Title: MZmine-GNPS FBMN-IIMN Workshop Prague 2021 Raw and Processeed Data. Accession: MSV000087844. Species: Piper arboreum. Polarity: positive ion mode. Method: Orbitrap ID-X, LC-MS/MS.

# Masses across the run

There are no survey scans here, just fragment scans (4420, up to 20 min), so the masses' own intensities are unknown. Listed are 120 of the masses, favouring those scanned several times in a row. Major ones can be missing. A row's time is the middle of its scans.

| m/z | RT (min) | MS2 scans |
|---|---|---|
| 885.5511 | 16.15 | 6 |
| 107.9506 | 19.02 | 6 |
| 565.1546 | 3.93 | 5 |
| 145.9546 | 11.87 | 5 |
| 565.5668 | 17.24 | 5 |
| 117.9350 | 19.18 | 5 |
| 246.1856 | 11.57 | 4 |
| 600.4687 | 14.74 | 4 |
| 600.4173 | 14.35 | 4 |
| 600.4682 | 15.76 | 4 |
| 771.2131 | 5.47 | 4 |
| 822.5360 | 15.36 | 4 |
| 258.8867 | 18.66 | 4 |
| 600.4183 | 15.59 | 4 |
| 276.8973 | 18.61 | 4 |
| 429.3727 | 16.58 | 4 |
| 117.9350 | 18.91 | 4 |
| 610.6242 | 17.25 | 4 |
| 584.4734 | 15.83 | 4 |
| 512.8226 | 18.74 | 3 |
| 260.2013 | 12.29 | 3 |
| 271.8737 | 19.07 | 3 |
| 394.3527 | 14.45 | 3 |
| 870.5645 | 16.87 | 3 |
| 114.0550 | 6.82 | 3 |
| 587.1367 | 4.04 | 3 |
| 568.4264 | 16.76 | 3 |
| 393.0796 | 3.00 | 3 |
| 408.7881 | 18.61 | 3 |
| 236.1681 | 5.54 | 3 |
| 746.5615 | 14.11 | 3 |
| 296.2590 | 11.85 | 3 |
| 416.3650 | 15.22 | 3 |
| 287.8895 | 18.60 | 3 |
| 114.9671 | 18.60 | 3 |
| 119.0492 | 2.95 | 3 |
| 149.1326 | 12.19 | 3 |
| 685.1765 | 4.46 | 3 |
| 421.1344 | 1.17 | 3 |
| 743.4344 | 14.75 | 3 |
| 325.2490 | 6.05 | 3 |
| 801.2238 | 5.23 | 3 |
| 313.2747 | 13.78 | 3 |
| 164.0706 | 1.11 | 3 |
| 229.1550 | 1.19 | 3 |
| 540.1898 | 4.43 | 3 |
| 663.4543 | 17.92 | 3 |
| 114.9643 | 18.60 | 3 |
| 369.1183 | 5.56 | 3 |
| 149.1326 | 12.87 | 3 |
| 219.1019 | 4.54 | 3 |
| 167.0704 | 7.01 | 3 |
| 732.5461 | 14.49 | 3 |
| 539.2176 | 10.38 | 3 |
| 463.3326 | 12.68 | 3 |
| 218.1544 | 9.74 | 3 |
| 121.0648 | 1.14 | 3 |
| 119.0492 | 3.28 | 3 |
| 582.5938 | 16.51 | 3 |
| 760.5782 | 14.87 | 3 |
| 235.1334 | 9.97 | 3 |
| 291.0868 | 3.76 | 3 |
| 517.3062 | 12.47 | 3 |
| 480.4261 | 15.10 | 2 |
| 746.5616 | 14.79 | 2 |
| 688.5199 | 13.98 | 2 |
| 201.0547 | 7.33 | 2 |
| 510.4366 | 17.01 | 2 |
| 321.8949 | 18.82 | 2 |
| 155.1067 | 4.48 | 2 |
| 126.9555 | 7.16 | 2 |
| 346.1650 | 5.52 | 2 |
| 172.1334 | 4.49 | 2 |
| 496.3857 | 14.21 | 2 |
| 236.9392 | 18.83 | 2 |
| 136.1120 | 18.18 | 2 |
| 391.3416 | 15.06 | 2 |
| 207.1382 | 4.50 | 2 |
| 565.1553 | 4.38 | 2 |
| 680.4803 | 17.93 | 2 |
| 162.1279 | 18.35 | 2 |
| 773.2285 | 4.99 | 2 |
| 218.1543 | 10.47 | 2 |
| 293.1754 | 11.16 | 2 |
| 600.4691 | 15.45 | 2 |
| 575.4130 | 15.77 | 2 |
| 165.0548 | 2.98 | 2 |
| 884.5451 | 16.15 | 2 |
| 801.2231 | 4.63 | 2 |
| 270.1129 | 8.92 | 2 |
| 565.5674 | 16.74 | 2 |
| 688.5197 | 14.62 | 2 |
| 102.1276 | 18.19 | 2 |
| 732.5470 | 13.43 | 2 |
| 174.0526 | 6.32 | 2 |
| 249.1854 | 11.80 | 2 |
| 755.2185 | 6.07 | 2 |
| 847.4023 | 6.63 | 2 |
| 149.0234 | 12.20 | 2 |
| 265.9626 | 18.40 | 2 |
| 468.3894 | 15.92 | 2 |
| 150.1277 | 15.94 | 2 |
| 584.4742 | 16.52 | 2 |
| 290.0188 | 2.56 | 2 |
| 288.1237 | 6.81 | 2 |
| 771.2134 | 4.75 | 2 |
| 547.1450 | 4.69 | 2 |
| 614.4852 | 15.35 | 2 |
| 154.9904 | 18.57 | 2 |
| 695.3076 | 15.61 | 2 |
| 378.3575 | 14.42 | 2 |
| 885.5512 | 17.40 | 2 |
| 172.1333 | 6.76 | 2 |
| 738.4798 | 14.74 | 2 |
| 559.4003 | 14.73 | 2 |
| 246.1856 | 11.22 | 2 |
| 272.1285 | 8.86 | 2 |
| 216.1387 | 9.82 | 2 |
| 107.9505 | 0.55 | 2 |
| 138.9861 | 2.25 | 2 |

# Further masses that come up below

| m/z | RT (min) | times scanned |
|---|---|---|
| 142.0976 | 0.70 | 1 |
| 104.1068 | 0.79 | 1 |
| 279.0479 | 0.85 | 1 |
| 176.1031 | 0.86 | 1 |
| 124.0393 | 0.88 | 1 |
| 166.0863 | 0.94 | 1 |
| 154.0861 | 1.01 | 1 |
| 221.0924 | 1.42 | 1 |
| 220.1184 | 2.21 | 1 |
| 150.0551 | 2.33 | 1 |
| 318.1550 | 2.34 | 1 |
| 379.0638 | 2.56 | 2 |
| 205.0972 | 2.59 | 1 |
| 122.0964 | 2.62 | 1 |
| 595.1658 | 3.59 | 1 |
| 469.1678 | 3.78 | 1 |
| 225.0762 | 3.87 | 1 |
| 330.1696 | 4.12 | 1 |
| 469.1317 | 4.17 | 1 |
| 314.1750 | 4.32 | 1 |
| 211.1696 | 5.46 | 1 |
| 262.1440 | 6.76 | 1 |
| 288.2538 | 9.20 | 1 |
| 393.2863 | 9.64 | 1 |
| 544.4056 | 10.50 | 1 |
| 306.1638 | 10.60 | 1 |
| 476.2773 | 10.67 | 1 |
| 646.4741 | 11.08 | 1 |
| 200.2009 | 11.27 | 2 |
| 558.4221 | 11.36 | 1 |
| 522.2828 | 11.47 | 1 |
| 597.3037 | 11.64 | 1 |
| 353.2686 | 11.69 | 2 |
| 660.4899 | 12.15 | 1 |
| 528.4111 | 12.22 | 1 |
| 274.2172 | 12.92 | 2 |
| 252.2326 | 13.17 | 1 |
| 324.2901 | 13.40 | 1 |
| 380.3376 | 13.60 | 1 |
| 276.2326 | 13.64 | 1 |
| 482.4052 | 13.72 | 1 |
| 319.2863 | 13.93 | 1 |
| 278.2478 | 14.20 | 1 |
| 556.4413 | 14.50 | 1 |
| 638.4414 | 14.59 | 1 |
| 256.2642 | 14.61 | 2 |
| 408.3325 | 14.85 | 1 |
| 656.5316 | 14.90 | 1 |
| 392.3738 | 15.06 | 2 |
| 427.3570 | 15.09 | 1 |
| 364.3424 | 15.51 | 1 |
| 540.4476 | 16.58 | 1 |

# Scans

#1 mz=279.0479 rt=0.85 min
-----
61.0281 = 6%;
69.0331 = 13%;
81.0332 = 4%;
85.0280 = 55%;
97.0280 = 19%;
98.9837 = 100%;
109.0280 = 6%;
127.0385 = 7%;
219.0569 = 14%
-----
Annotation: Tentatively O=P(O)(O)OC(O)C(O)C(O)C(O)C(O)CO (C6H15O10P, [M+H]+).
Structure candidates for C6H15O10P [M+H]+, most likely first: 54% O=P(O)(O)OC(O)C(O)C(O)C(O)C(O)CO; 46% something else
Fragment ions: 127.0385 = C6H7O3+; 109.0280 = C6H5O2+; 98.9837 = H4O4P+; 97.0280 = C5H5O2+; 85.0280 = C4H5O2+; 81.0332 = C5H5O+; 69.0331 = C4H5O+; 61.0281 = C2H5O2+

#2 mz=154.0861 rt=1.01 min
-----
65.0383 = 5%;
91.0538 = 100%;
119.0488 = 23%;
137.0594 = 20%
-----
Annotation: [M+H]+ of Dopamine (C8H11NO2); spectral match. c1c(CCN)ccc(O)c1O.
Fragment ions: 137.0594 = C8H9O2+ loss of NH3; 119.0488 = C8H7O+ loss of H2O + NH3; 91.0538 = C7H7+ benzyl/tropylium; 65.0383 = C5H5+ loss of C3H7NO2

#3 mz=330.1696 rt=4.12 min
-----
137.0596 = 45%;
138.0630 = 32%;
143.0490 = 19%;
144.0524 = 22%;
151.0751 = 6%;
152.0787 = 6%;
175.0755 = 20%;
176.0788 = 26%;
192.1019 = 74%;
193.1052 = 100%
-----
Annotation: Tentatively Reticuline, COc1ccc(CC2c3cc(O)c(OC)cc3CCN2C)cc1O (C19H23NO4, [M+H]+). Some main peaks are unassigned, so the spectrum may be mixed.

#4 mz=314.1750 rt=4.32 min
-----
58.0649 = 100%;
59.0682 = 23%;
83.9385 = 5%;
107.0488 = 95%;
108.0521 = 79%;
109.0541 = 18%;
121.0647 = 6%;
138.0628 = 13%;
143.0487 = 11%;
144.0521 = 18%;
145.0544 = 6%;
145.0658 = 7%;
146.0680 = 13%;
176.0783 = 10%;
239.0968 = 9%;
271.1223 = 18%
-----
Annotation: Likely Lotusine, COc1cc2c(cc1O)CC[N+](C)(C)C2Cc1ccc(O)cc1 or a close isomer (C19H24NO3, [M]+). This scan alone may not settle the call.
Structure candidates, most likely first: 24% Lotusine, COc1cc2c(cc1O)CC[N+](C)(C)C2Cc1ccc(O)cc1 as [M]+; 11% Magnocurarine, COc1cc2c(cc1O)C(Cc1ccc([O-])cc1)[N+](C)(C)CC2 as [M]+; 7% Oblongine, COc1ccc2c(c1O)C(Cc1ccc(O)cc1)[N+](C)(C)CC2 as [M]+; 58% something else
Fragment ions: 143.0487 = C10H7O+; 121.0647 = C8H9O+; 107.0488 = C7H7O+; 58.0649 = C3H8N+

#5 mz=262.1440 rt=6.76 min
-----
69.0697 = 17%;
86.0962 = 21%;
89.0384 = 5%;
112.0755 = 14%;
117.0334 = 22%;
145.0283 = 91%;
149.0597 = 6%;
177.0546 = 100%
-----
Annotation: Tentatively COc1cc(C=CC(=O)N2CCCCC2)ccc1O (C15H19NO3, [M+H]+).
Structure candidates for C15H19NO3 [M+H]+, most likely first: 69% COc1cc(C=CC(=O)N2CCCCC2)ccc1O; 31% something else
Fragment ions: 177.0546 = C10H9O3+ loss of C5H11N; 149.0597 = C9H9O2+; 145.0283 = C9H5O2+; 117.0334 = C8H5O+; 112.0755 = C6H10NO+; 89.0384 = C7H5+; 86.0962 = C5H12N+; 69.0697 = C5H9+

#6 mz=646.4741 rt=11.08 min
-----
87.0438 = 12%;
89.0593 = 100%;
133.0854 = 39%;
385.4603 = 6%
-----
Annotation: Tentatively CCCCCCCCCOCCOCCOCCOCCOCCOCCOCCOCCOCCOCCOCCO (C31H64O12, [M+NH4]+).
Structure candidates for C31H64O12 [M+NH4]+, most likely first: 67% CCCCCCCCCOCCOCCOCCOCCOCCOCCOCCOCCOCCOCCOCCO; 33% something else
Fragment ions: 133.0854 = C6H13O3+; 89.0593 = C4H9O2+; 87.0438 = C4H7O2+

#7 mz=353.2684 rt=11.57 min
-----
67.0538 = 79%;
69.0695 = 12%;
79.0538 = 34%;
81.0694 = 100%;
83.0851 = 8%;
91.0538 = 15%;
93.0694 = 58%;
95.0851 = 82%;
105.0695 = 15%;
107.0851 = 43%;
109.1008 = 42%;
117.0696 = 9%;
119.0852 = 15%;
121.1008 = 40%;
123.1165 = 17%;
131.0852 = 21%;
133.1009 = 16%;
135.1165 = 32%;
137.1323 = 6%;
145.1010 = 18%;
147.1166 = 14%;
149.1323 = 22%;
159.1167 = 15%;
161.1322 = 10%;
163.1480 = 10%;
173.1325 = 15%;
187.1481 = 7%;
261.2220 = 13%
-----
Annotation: [M+H]+ of MG 18:3, C21H36O4.
Fragment ions: 187.1481 = C14H19+; 173.1325 = C13H17+; 163.1480 = C12H19+; 161.1322 = C12H17+; 159.1167 = C12H15+; 149.1323 = C11H17+; 147.1166 = C11H15+; 145.1010 = C11H13+; 137.1323 = C10H17+; 135.1165 = C10H15+; 133.1009 = C10H13+; 131.0852 = C10H11+; 123.1165 = C9H15+; 121.1008 = C9H13+; 119.0852 = C9H11+; 117.0696 = C9H9+; 109.1008 = C8H13+; 107.0851 = C8H11+; 105.0695 = C8H9+; 95.0851 = C7H11+; 93.0694 = C7H9+; 91.0538 = C7H7+; 83.0851 = C6H11+; 81.0694 = C6H9+; 79.0538 = C6H7+; 69.0695 = C5H9+; 67.0538 = C5H7+

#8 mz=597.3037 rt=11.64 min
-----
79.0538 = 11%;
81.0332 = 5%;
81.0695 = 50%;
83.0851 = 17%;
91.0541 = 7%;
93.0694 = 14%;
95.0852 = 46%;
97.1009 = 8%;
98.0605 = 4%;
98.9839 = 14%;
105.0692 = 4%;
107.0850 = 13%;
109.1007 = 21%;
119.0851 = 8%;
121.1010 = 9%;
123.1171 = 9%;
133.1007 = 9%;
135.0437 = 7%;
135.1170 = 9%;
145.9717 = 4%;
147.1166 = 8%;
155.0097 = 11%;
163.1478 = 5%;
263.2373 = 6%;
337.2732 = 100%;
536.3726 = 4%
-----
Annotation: Tentatively the lipid LPI 18:2 (C27H49O12P, [M+H]+).
Fragment ions: 337.2732 = C21H37O3+; 263.2373 = C18H31O+; 163.1478 = C12H19+; 155.0097 = C3H8O5P+; 147.1166 = C11H15+; 135.1170 = C10H15+; 135.0437 = C8H7O2+; 133.1007 = C10H13+; 123.1171 = C9H15+; 121.1010 = C9H13+; 119.0851 = C9H11+; 109.1007 = C8H13+; 107.0850 = C8H11+; 105.0692 = C8H9+; 98.9839 = H4O4P+; 97.1009 = C7H13+; 95.0852 = C7H11+; 93.0694 = C7H9+; 91.0541 = C7H7+; 83.0851 = C6H11+; 81.0695 = C6H9+; 81.0332 = C5H5O+; 79.0538 = C6H7+

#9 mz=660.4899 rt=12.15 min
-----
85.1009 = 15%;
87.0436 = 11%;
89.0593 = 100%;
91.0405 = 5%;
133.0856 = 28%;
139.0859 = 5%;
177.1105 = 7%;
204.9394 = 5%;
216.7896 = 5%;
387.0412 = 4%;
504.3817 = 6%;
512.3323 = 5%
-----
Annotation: [M+NH4]+ of C32H66O12; a weak lead is CCCCCCCCCCOCCOCCOCCOCCOCCOCCOCCOCCOCCOCCOCCO or something close to it.
Fragment ions: 133.0856 = C6H13O3+; 89.0593 = C4H9O2+; 87.0436 = C4H7O2+; 85.1009 = C6H13+

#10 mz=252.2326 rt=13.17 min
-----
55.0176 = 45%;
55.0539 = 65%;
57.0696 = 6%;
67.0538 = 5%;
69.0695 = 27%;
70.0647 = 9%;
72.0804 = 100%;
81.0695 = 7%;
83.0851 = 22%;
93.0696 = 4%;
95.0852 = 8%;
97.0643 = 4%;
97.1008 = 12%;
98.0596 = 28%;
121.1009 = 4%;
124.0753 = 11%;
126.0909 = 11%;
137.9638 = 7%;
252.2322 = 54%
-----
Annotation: Tentatively the lipid FA 12:1 amide of pyrrolidine (C16H29NO, [M+H]+).
Fragment ions: 252.2322 = precursor; 126.0909 = C7H12NO+; 124.0753 = C7H10NO+; 121.1009 = C9H13+; 98.0596 = C5H8NO+; 97.1008 = C7H13+; 97.0643 = C6H9O+; 95.0852 = C7H11+; 93.0696 = C7H9+; 83.0851 = C6H11+; 81.0695 = C6H9+; 72.0804 = C4H10N+; 70.0647 = C4H8N+; 69.0695 = C5H9+; 67.0538 = C5H7+; 57.0696 = C4H9+; 55.0539 = C4H7+; 55.0176 = C3H3O+

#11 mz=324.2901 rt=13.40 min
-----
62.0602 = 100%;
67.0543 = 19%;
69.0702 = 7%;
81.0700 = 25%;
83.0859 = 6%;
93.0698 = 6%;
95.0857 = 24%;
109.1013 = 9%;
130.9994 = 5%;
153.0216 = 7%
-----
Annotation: [M+H]+ of NAE 18:2, C20H37NO2.
Fragment ions: 109.1013 = C8H13+; 95.0857 = C7H11+; 93.0698 = C7H9+; 83.0859 = C6H11+; 81.0700 = C6H9+; 69.0702 = C5H9+; 67.0543 = C5H7+; 62.0602 = C2H8NO+

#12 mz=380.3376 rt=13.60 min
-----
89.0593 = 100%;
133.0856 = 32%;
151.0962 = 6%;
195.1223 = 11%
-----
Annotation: Likely 3,6,9,12-Tetraoxatetracosan-1-ol, CCCCCCCCCCCCOCCOCCOCCOCCO or a close isomer (C20H42O5, [M+NH4]+). Class: Organooxygen compounds.
Structure candidates for C20H42O5 [M+NH4]+, most likely first: 49% 3,6,9,12-Tetraoxatetracosan-1-ol, CCCCCCCCCCCCOCCOCCOCCOCCO; 9% 2-[2-[2-(2-dodecan-2-yloxyethoxy)ethoxy]ethoxy]ethanol, CCCCCCCCCCC(C)OCCOCCOCCOCCO; 6% 2-[2-[2-(2-dodecan-3-yloxyethoxy)ethoxy]ethoxy]ethanol, CCCCCCCCCC(CC)OCCOCCOCCOCCO; 36% something else
Fragment ions: 195.1223 = C8H19O5+; 151.0962 = C6H15O4+

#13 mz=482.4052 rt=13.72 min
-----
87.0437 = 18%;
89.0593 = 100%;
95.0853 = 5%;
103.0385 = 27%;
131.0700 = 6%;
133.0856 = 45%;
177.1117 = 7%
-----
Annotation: [M+NH4]+ of C25H52O7; a weak lead is CCCCCCCCCCCCCOCCOCCOCCOCCOCCOCCO or something close to it. Class: Organooxygen compounds.
Fragment ions: 131.0700 = C6H11O3+; 103.0385 = C4H7O3+; 95.0853 = C7H11+; 87.0437 = C4H7O2+

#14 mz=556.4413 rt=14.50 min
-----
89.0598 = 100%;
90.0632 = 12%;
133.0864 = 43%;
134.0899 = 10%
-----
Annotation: [M+NH4]+ of C28H58O9; a weak lead is Octaethylene glycol monododecyl ether, CCCCCCCCCCCCOCCOCCOCCOCCOCCOCCOCCOCCO or something close to it.
Structure candidates for C28H58O9 [M+NH4]+, most likely first: 41% Octaethylene glycol monododecyl ether, CCCCCCCCCCCCOCCOCCOCCOCCOCCOCCOCCOCCO; 59% something else
Fragment ions: 133.0864 = C6H13O3+; 89.0598 = C4H9O2+

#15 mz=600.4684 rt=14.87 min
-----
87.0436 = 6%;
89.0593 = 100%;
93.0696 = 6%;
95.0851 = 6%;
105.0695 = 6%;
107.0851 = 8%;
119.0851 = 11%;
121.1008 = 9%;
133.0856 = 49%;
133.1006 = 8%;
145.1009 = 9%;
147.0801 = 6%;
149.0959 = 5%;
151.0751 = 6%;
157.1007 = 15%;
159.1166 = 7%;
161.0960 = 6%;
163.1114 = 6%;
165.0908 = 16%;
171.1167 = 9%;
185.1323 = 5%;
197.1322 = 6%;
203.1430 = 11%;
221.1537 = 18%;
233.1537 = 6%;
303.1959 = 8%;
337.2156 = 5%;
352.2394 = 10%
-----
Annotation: Likely Polidocanol, CCCCCCCCCCCCOCCOCCOCCOCCOCCOCCOCCOCCOCCO or a close isomer (C30H62O10, [M+NH4]+).
Structure candidates for C30H62O10 [M+NH4]+, most likely first: 28% Polidocanol, CCCCCCCCCCCCOCCOCCOCCOCCOCCOCCOCCOCCOCCO; 72% something else
Fragment ions: 303.1959 = C19H27O3+; 233.1537 = C15H21O2+; 221.1537 = C14H21O2+; 203.1430 = C14H19O+; 197.1322 = C15H17+; 185.1323 = C14H17+; 171.1167 = C13H15+; 165.0908 = C10H13O2+; 163.1114 = C11H15O+; 161.0960 = C11H13O+; 159.1166 = C12H15+; 157.1007 = C12H13+; 151.0751 = C9H11O2+; 149.0959 = C10H13O+; 147.0801 = C10H11O+; 145.1009 = C11H13+; 133.1006 = C10H13+; 133.0856 = C6H13O3+; 121.1008 = C9H13+; 119.0851 = C9H11+; 107.0851 = C8H11+; 105.0695 = C8H9+; 95.0851 = C7H11+; 93.0696 = C7H9+; 89.0593 = C4H9O2+; 87.0436 = C4H7O2+

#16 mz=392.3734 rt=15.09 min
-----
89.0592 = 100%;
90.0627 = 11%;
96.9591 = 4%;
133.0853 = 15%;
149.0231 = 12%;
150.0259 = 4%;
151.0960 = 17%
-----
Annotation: [M+NH4]+ of C22H46O4; a weak lead is 2-[2-(2-hexadecoxyethoxy)ethoxy]ethanol, CCCCCCCCCCCCCCCCOCCOCCOCCO or something close to it.
Fragment ions: 151.0960 = C6H15O4+

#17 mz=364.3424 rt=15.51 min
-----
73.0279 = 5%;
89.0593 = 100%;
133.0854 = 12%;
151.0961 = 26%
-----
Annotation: [M+NH4]+ of C20H42O4; a weak lead is 2-[2-(2-tetradecoxyethoxy)ethoxy]ethanol, CCCCCCCCCCCCCCOCCOCCOCCO or something close to it.
Fragment ions: 151.0961 = C6H15O4+; 73.0279 = C3H5O2+

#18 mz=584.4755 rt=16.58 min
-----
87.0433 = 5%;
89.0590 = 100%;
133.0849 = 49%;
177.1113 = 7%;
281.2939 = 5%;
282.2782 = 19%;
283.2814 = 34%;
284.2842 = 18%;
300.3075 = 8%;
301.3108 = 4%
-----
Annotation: [M+NH4]+ of C30H62O9; a weak lead is CCCCCCCCCCCCCCOCCOCCOCCOCCOCCOCCOCCOCCO or something close to it.
Fragment ions: 282.2782 = C18H36NO+; 177.1113 = C8H17O4+; 133.0849 = C6H13O3+; 89.0590 = C4H9O2+; 87.0433 = C4H7O2+

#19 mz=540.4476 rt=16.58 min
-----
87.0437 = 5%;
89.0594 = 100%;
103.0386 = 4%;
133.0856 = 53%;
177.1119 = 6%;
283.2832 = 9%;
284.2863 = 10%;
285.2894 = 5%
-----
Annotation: [M+NH4]+ of C28H58O8; a weak lead is CCCCCCCCCCCCCCOCCOCCOCCOCCOCCOCCOCCO or something close to it.
Fragment ions: 103.0386 = C4H7O3+; 87.0437 = C4H7O2+

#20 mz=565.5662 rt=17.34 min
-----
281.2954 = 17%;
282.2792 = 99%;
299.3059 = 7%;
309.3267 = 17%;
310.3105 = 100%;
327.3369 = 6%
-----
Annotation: Likely N-[2-(hexadecanoylamino)ethyl]octadecanamide, CCCCCCCCCCCCCCCCCC(=O)NCCNC(=O)CCCCCCCCCCCCCCC or a close isomer (C36H72N2O2, [M+H]+). Class: Fatty Acyls.
Fragment ions: 327.3369 = C20H43N2O+; 310.3105 = C20H40NO+; 309.3267 = C20H41N2+; 299.3059 = C18H39N2O+; 282.2792 = C18H36NO+; 281.2954 = C18H37N2+

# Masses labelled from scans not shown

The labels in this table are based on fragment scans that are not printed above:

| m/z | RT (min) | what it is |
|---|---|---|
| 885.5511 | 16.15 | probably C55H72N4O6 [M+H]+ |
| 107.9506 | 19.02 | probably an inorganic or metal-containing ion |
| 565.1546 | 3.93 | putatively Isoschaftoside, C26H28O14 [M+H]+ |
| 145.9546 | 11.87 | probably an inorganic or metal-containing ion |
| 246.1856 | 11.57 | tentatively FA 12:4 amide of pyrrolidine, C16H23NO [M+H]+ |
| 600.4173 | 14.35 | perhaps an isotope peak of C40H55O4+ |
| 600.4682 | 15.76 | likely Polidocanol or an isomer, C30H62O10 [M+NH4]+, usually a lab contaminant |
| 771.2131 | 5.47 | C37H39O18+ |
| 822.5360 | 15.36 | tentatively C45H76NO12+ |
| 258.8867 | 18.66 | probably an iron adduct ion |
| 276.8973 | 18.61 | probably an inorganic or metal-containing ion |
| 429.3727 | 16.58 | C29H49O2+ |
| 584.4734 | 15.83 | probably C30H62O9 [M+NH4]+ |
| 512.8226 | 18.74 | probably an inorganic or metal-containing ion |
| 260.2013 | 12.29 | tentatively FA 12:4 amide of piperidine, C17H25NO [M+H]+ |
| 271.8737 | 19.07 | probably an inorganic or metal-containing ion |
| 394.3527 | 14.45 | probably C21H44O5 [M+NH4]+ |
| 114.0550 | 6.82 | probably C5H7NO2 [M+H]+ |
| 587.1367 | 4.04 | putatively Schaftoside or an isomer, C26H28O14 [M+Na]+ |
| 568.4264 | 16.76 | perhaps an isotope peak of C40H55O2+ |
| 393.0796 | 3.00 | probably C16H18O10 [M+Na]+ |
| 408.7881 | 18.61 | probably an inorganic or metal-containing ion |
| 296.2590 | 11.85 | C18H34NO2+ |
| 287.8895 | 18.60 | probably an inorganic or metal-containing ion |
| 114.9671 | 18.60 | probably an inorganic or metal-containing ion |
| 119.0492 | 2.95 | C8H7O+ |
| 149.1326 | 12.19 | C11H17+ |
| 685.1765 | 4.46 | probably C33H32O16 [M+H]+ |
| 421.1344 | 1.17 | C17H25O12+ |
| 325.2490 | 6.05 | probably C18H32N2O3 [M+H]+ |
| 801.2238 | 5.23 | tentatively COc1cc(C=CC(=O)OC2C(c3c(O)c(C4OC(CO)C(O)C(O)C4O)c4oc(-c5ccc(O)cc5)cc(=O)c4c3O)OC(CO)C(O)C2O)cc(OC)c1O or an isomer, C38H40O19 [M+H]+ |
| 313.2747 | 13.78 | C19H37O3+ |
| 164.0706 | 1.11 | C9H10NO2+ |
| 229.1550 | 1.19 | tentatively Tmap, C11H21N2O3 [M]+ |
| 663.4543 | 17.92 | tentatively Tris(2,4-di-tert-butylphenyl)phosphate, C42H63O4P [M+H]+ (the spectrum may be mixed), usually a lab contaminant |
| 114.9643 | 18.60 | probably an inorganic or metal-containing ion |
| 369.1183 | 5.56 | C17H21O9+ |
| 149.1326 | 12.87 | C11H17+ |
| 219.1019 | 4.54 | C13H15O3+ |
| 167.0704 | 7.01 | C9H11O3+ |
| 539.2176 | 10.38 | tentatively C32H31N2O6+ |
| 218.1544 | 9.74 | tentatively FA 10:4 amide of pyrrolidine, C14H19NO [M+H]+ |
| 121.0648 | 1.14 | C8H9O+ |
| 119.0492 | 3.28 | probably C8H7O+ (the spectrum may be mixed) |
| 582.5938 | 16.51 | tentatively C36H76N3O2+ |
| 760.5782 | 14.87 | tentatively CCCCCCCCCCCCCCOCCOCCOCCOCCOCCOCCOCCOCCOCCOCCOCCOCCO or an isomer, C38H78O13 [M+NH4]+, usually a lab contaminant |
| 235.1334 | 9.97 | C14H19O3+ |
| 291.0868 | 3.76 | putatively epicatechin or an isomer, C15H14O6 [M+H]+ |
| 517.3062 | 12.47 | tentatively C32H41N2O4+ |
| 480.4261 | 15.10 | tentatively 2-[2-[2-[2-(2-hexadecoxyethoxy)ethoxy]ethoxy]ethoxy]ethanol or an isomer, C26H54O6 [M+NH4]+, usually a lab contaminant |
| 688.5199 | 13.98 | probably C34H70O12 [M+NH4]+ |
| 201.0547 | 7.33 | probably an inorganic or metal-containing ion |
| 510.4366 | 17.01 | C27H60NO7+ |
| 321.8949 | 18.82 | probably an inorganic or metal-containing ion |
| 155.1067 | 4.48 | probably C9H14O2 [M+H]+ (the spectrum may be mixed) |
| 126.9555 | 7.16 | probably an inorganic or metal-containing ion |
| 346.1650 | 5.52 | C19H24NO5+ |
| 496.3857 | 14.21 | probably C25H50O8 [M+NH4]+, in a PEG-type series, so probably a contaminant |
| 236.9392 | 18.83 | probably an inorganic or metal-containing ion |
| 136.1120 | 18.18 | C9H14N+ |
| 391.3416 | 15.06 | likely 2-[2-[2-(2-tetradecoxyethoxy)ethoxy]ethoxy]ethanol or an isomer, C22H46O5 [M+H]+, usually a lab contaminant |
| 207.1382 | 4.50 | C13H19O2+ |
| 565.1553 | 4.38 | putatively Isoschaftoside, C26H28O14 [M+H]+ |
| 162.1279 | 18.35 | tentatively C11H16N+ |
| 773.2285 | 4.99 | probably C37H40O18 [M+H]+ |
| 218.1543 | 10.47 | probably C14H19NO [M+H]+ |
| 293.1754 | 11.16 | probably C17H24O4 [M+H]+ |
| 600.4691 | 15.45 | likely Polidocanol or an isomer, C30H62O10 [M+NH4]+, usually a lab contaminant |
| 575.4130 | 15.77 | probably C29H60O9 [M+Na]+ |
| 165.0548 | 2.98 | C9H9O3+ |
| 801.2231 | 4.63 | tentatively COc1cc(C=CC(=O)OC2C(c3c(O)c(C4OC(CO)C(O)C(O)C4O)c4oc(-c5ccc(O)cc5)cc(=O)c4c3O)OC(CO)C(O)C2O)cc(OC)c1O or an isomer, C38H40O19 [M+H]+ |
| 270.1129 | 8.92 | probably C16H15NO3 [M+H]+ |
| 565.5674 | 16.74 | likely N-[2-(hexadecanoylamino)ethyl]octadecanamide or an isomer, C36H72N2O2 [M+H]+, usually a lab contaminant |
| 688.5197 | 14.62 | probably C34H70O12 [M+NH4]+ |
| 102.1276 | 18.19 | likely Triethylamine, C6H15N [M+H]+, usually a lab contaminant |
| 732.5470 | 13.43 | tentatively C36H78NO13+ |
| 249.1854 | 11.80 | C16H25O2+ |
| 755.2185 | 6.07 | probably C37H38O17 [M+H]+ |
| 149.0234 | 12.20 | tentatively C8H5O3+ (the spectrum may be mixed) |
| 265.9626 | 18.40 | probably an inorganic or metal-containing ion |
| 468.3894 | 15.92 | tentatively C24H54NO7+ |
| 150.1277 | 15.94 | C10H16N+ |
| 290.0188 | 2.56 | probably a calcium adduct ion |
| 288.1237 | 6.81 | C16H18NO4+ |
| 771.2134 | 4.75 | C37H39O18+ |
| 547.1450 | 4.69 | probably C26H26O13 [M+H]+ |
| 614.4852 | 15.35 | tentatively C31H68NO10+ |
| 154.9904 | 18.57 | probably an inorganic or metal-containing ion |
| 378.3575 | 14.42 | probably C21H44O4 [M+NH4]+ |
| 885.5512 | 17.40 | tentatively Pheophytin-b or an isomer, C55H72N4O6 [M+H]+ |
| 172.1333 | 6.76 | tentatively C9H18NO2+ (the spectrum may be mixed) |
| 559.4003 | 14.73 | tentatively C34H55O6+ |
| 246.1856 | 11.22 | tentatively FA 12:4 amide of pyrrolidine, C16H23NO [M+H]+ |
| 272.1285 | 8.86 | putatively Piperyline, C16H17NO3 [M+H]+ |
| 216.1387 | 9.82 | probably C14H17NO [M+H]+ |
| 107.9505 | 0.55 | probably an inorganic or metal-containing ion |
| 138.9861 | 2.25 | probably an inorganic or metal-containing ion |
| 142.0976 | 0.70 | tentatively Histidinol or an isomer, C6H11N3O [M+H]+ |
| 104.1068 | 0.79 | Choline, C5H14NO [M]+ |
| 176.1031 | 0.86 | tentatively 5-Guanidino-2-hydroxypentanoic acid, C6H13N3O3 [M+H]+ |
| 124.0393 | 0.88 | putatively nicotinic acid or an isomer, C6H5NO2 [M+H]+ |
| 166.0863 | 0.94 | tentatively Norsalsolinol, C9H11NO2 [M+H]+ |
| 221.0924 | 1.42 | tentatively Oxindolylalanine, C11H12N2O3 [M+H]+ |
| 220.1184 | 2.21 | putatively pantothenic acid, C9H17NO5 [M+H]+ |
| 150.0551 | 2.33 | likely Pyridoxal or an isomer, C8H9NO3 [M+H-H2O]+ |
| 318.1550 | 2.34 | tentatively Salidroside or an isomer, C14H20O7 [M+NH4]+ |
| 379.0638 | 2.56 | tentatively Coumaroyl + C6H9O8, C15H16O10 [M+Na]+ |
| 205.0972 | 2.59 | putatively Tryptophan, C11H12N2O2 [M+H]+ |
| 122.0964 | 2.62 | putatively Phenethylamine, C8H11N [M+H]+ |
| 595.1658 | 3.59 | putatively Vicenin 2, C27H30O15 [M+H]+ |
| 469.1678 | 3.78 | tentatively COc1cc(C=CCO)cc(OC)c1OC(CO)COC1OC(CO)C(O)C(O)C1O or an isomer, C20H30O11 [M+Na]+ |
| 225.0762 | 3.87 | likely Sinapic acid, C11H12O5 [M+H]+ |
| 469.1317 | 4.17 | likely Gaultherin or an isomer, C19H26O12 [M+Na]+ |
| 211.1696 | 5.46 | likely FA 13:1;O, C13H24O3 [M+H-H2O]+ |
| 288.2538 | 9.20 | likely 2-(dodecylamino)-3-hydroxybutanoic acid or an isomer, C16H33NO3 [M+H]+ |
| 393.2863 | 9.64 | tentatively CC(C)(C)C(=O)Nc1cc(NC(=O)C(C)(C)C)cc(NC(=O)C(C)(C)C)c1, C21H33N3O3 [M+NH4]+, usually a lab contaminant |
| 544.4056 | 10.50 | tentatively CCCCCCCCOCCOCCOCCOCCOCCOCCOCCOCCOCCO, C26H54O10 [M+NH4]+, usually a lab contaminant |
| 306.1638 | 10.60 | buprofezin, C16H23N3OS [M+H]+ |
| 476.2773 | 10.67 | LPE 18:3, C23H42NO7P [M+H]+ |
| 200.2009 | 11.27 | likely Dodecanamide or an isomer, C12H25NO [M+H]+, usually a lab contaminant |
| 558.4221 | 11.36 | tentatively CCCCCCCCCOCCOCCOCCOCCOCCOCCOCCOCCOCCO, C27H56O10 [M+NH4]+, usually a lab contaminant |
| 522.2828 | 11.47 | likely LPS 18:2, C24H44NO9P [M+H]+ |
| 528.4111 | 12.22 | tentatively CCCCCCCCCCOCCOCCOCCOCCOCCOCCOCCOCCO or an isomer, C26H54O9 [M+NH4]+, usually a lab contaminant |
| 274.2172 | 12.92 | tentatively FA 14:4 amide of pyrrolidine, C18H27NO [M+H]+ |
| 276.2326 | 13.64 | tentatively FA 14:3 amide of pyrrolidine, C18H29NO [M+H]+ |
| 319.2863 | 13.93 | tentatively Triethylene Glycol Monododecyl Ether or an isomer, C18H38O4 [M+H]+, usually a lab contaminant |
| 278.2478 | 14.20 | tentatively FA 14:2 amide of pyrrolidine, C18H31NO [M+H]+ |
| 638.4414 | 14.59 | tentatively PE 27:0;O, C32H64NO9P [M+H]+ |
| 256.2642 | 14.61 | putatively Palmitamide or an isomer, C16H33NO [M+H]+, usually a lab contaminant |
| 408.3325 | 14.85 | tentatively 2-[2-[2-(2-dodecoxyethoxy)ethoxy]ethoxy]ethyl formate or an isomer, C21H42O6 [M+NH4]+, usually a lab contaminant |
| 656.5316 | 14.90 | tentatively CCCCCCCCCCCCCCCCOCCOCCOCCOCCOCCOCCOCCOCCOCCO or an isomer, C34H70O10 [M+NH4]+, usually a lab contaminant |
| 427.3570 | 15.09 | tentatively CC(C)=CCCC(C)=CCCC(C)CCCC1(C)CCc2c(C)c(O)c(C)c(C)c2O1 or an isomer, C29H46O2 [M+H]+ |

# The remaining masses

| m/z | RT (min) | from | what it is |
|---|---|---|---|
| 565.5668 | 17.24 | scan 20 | likely N-[2-(hexadecanoylamino)ethyl]octadecanamide or an isomer, C36H72N2O2 [M+H]+, usually a lab contaminant |
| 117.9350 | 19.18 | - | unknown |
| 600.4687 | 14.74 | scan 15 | likely Polidocanol or an isomer, C30H62O10 [M+NH4]+, usually a lab contaminant |
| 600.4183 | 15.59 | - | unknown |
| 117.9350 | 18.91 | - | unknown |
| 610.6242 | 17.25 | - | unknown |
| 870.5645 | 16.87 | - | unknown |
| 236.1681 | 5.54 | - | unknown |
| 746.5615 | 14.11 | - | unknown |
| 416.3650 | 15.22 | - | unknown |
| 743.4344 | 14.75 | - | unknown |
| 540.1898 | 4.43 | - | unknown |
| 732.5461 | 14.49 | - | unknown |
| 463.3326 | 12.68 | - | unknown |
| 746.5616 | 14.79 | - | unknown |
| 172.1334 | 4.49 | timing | probably [M+NH4]+ of the molecule that gives 155.1067 (C9H14O2) |
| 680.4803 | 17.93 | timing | probably [M+NH4]+ of the molecule that gives 663.4543 (tentatively Tris(2,4-di-tert-butylphenyl)phosphate), usually a lab contaminant |
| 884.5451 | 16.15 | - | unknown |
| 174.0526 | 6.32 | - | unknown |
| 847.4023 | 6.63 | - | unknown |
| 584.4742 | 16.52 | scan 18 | tentatively CCCCCCCCCCCCCCOCCOCCOCCOCCOCCOCCOCCOCCO or an isomer, C30H62O9 [M+NH4]+, usually a lab contaminant |
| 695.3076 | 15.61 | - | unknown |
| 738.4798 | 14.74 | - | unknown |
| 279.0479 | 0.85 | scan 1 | tentatively O=P(O)(O)OC(O)C(O)C(O)C(O)C(O)CO, C6H15O10P [M+H]+ |
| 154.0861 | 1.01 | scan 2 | putatively Dopamine, C8H11NO2 [M+H]+ |
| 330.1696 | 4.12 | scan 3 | tentatively Reticuline, C19H23NO4 [M+H]+ (the spectrum may be mixed) |
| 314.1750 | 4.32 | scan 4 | likely Lotusine or an isomer, C19H24NO3 [M]+ |
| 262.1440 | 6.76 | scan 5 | tentatively COc1cc(C=CC(=O)N2CCCCC2)ccc1O, C15H19NO3 [M+H]+ |
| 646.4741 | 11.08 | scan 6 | tentatively CCCCCCCCCOCCOCCOCCOCCOCCOCCOCCOCCOCCOCCOCCO, C31H64O12 [M+NH4]+, usually a lab contaminant |
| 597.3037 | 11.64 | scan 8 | tentatively LPI 18:2, C27H49O12P [M+H]+ |
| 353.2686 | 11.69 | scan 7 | MG 18:3, C21H36O4 [M+H]+ |
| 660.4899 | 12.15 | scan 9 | tentatively CCCCCCCCCCOCCOCCOCCOCCOCCOCCOCCOCCOCCOCCOCCO or an isomer, C32H66O12 [M+NH4]+, usually a lab contaminant |
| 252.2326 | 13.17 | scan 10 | tentatively FA 12:1 amide of pyrrolidine, C16H29NO [M+H]+ |
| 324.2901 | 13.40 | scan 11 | NAE 18:2, C20H37NO2 [M+H]+ |
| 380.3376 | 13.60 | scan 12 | likely 3,6,9,12-Tetraoxatetracosan-1-ol or an isomer, C20H42O5 [M+NH4]+, usually a lab contaminant |
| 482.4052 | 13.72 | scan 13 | tentatively CCCCCCCCCCCCCOCCOCCOCCOCCOCCOCCO or an isomer, C25H52O7 [M+NH4]+, usually a lab contaminant |
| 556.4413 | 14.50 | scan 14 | tentatively Octaethylene glycol monododecyl ether or an isomer, C28H58O9 [M+NH4]+, usually a lab contaminant |
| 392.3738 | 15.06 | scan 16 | tentatively 2-[2-(2-hexadecoxyethoxy)ethoxy]ethanol or an isomer, C22H46O4 [M+NH4]+, usually a lab contaminant |
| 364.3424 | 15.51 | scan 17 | tentatively 2-[2-(2-tetradecoxyethoxy)ethoxy]ethanol or an isomer, C20H42O4 [M+NH4]+, usually a lab contaminant |
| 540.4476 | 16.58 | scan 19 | tentatively CCCCCCCCCCCCCCOCCOCCOCCOCCOCCOCCOCCO or an isomer, C28H58O8 [M+NH4]+, usually a lab contaminant |

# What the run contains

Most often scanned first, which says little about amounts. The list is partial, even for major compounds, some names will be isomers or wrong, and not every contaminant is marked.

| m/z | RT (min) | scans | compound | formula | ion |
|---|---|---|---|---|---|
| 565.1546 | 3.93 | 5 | putatively Isoschaftoside | C26H28O14 | [M+H]+ |
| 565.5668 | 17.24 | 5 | likely N-[2-(hexadecanoylamino)ethyl]octadecanamide or an isomer, usually a lab contaminant | C36H72N2O2 | [M+H]+ |
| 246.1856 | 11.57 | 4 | tentatively FA 12:4 amide of pyrrolidine | C16H23NO | [M+H]+ |
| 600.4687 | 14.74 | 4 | likely Polidocanol or an isomer, usually a lab contaminant | C30H62O10 | [M+NH4]+ |
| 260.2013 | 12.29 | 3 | tentatively FA 12:4 amide of piperidine | C17H25NO | [M+H]+ |
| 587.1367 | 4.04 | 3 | putatively Schaftoside or an isomer | C26H28O14 | [M+Na]+ |
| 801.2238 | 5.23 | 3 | tentatively COc1cc(C=CC(=O)OC2C(c3c(O)c(C4OC(CO)C(O)C(O)C4O)c4oc(-c5ccc(O)cc5)cc(=O)c4c3O)OC(CO)C(O)C2O)cc(OC)c1O or an isomer | C38H40O19 | [M+H]+ |
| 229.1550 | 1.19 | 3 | tentatively Tmap | C11H21N2O3 | [M]+ |
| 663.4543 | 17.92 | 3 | tentatively Tris(2,4-di-tert-butylphenyl)phosphate (the spectrum may be mixed), usually a lab contaminant | C42H63O4P | [M+H]+ |
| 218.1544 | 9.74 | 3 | tentatively FA 10:4 amide of pyrrolidine | C14H19NO | [M+H]+ |
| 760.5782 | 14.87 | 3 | tentatively CCCCCCCCCCCCCCOCCOCCOCCOCCOCCOCCOCCOCCOCCOCCOCCOCCO or an isomer, usually a lab contaminant | C38H78O13 | [M+NH4]+ |
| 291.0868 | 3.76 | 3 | putatively epicatechin or an isomer | C15H14O6 | [M+H]+ |
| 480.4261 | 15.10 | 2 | tentatively 2-[2-[2-[2-(2-hexadecoxyethoxy)ethoxy]ethoxy]ethoxy]ethanol or an isomer, usually a lab contaminant | C26H54O6 | [M+NH4]+ |
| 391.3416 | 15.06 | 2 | likely 2-[2-[2-(2-tetradecoxyethoxy)ethoxy]ethoxy]ethanol or an isomer, usually a lab contaminant | C22H46O5 | [M+H]+ |
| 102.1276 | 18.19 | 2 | likely Triethylamine, usually a lab contaminant | C6H15N | [M+H]+ |
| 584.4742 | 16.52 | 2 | tentatively CCCCCCCCCCCCCCOCCOCCOCCOCCOCCOCCOCCOCCO or an isomer, usually a lab contaminant | C30H62O9 | [M+NH4]+ |
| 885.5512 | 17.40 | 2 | tentatively Pheophytin-b or an isomer | C55H72N4O6 | [M+H]+ |
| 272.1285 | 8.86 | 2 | putatively Piperyline | C16H17NO3 | [M+H]+ |
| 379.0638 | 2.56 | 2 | tentatively Coumaroyl + C6H9O8 | C15H16O10 | [M+Na]+ |
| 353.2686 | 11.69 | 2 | MG 18:3 | C21H36O4 | [M+H]+ |
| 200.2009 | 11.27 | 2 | likely Dodecanamide or an isomer, usually a lab contaminant | C12H25NO | [M+H]+ |
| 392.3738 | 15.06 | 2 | tentatively 2-[2-(2-hexadecoxyethoxy)ethoxy]ethanol or an isomer, usually a lab contaminant | C22H46O4 | [M+NH4]+ |
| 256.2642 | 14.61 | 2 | putatively Palmitamide or an isomer, usually a lab contaminant | C16H33NO | [M+H]+ |
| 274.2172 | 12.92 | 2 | tentatively FA 14:4 amide of pyrrolidine | C18H27NO | [M+H]+ |
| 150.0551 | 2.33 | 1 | likely Pyridoxal or an isomer | C8H9NO3 | [M+H-H2O]+ |
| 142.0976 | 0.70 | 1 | tentatively Histidinol or an isomer | C6H11N3O | [M+H]+ |
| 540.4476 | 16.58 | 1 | tentatively CCCCCCCCCCCCCCOCCOCCOCCOCCOCCOCCOCCO or an isomer, usually a lab contaminant | C28H58O8 | [M+NH4]+ |
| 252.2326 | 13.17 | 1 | tentatively FA 12:1 amide of pyrrolidine | C16H29NO | [M+H]+ |
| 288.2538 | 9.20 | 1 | likely 2-(dodecylamino)-3-hydroxybutanoic acid or an isomer | C16H33NO3 | [M+H]+ |
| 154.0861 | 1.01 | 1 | putatively Dopamine | C8H11NO2 | [M+H]+ |
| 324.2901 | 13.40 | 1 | NAE 18:2 | C20H37NO2 | [M+H]+ |
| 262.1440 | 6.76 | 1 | tentatively COc1cc(C=CC(=O)N2CCCCC2)ccc1O | C15H19NO3 | [M+H]+ |
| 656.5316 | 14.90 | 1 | tentatively CCCCCCCCCCCCCCCCOCCOCCOCCOCCOCCOCCOCCOCCOCCO or an isomer, usually a lab contaminant | C34H70O10 | [M+NH4]+ |
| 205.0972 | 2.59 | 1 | putatively Tryptophan | C11H12N2O2 | [M+H]+ |
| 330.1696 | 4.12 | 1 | tentatively Reticuline (the spectrum may be mixed) | C19H23NO4 | [M+H]+ |
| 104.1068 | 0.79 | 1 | Choline | C5H14NO | [M]+ |
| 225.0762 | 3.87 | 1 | likely Sinapic acid | C11H12O5 | [M+H]+ |
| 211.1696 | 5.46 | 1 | likely FA 13:1;O | C13H24O3 | [M+H-H2O]+ |
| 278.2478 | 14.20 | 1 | tentatively FA 14:2 amide of pyrrolidine | C18H31NO | [M+H]+ |
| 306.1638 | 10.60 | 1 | buprofezin | C16H23N3OS | [M+H]+ |
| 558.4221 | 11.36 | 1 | tentatively CCCCCCCCCOCCOCCOCCOCCOCCOCCOCCOCCOCCO, usually a lab contaminant | C27H56O10 | [M+NH4]+ |
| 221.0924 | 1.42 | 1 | tentatively Oxindolylalanine | C11H12N2O3 | [M+H]+ |
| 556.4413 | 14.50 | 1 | tentatively Octaethylene glycol monododecyl ether or an isomer, usually a lab contaminant | C28H58O9 | [M+NH4]+ |
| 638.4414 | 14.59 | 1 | tentatively PE 27:0;O | C32H64NO9P | [M+H]+ |
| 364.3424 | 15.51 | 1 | tentatively 2-[2-(2-tetradecoxyethoxy)ethoxy]ethanol or an isomer, usually a lab contaminant | C20H42O4 | [M+NH4]+ |
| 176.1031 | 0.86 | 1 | tentatively 5-Guanidino-2-hydroxypentanoic acid | C6H13N3O3 | [M+H]+ |
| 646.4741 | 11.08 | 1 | tentatively CCCCCCCCCOCCOCCOCCOCCOCCOCCOCCOCCOCCOCCOCCO, usually a lab contaminant | C31H64O12 | [M+NH4]+ |
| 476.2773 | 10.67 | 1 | LPE 18:3 | C23H42NO7P | [M+H]+ |
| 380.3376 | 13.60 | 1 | likely 3,6,9,12-Tetraoxatetracosan-1-ol or an isomer, usually a lab contaminant | C20H42O5 | [M+NH4]+ |
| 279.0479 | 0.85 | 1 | tentatively O=P(O)(O)OC(O)C(O)C(O)C(O)C(O)CO | C6H15O10P | [M+H]+ |
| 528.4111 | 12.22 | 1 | tentatively CCCCCCCCCCOCCOCCOCCOCCOCCOCCOCCOCCO or an isomer, usually a lab contaminant | C26H54O9 | [M+NH4]+ |
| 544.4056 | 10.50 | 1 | tentatively CCCCCCCCOCCOCCOCCOCCOCCOCCOCCOCCOCCO, usually a lab contaminant | C26H54O10 | [M+NH4]+ |
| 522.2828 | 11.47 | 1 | likely LPS 18:2 | C24H44NO9P | [M+H]+ |
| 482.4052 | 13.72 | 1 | tentatively CCCCCCCCCCCCCOCCOCCOCCOCCOCCOCCO or an isomer, usually a lab contaminant | C25H52O7 | [M+NH4]+ |
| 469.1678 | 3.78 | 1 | tentatively COc1cc(C=CCO)cc(OC)c1OC(CO)COC1OC(CO)C(O)C(O)C1O or an isomer | C20H30O11 | [M+Na]+ |
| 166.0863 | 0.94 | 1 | tentatively Norsalsolinol | C9H11NO2 | [M+H]+ |
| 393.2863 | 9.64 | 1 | tentatively CC(C)(C)C(=O)Nc1cc(NC(=O)C(C)(C)C)cc(NC(=O)C(C)(C)C)c1, usually a lab contaminant | C21H33N3O3 | [M+NH4]+ |
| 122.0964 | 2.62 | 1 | putatively Phenethylamine | C8H11N | [M+H]+ |
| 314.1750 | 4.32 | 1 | likely Lotusine or an isomer | C19H24NO3 | [M]+ |
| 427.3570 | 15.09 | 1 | tentatively CC(C)=CCCC(C)=CCCC(C)CCCC1(C)CCc2c(C)c(O)c(C)c(C)c2O1 or an isomer | C29H46O2 | [M+H]+ |
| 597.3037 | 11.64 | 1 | tentatively LPI 18:2 | C27H49O12P | [M+H]+ |
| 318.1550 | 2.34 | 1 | tentatively Salidroside or an isomer | C14H20O7 | [M+NH4]+ |
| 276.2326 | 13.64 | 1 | tentatively FA 14:3 amide of pyrrolidine | C18H29NO | [M+H]+ |
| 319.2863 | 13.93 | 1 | tentatively Triethylene Glycol Monododecyl Ether or an isomer, usually a lab contaminant | C18H38O4 | [M+H]+ |
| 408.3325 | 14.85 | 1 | tentatively 2-[2-[2-(2-dodecoxyethoxy)ethoxy]ethoxy]ethyl formate or an isomer, usually a lab contaminant | C21H42O6 | [M+NH4]+ |
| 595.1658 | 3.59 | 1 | putatively Vicenin 2 | C27H30O15 | [M+H]+ |
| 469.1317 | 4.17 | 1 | likely Gaultherin or an isomer | C19H26O12 | [M+Na]+ |
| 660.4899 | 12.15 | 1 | tentatively CCCCCCCCCCOCCOCCOCCOCCOCCOCCOCCOCCOCCOCCOCCO or an isomer, usually a lab contaminant | C32H66O12 | [M+NH4]+ |
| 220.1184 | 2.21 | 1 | putatively pantothenic acid | C9H17NO5 | [M+H]+ |
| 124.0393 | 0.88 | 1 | putatively nicotinic acid or an isomer | C6H5NO2 | [M+H]+ |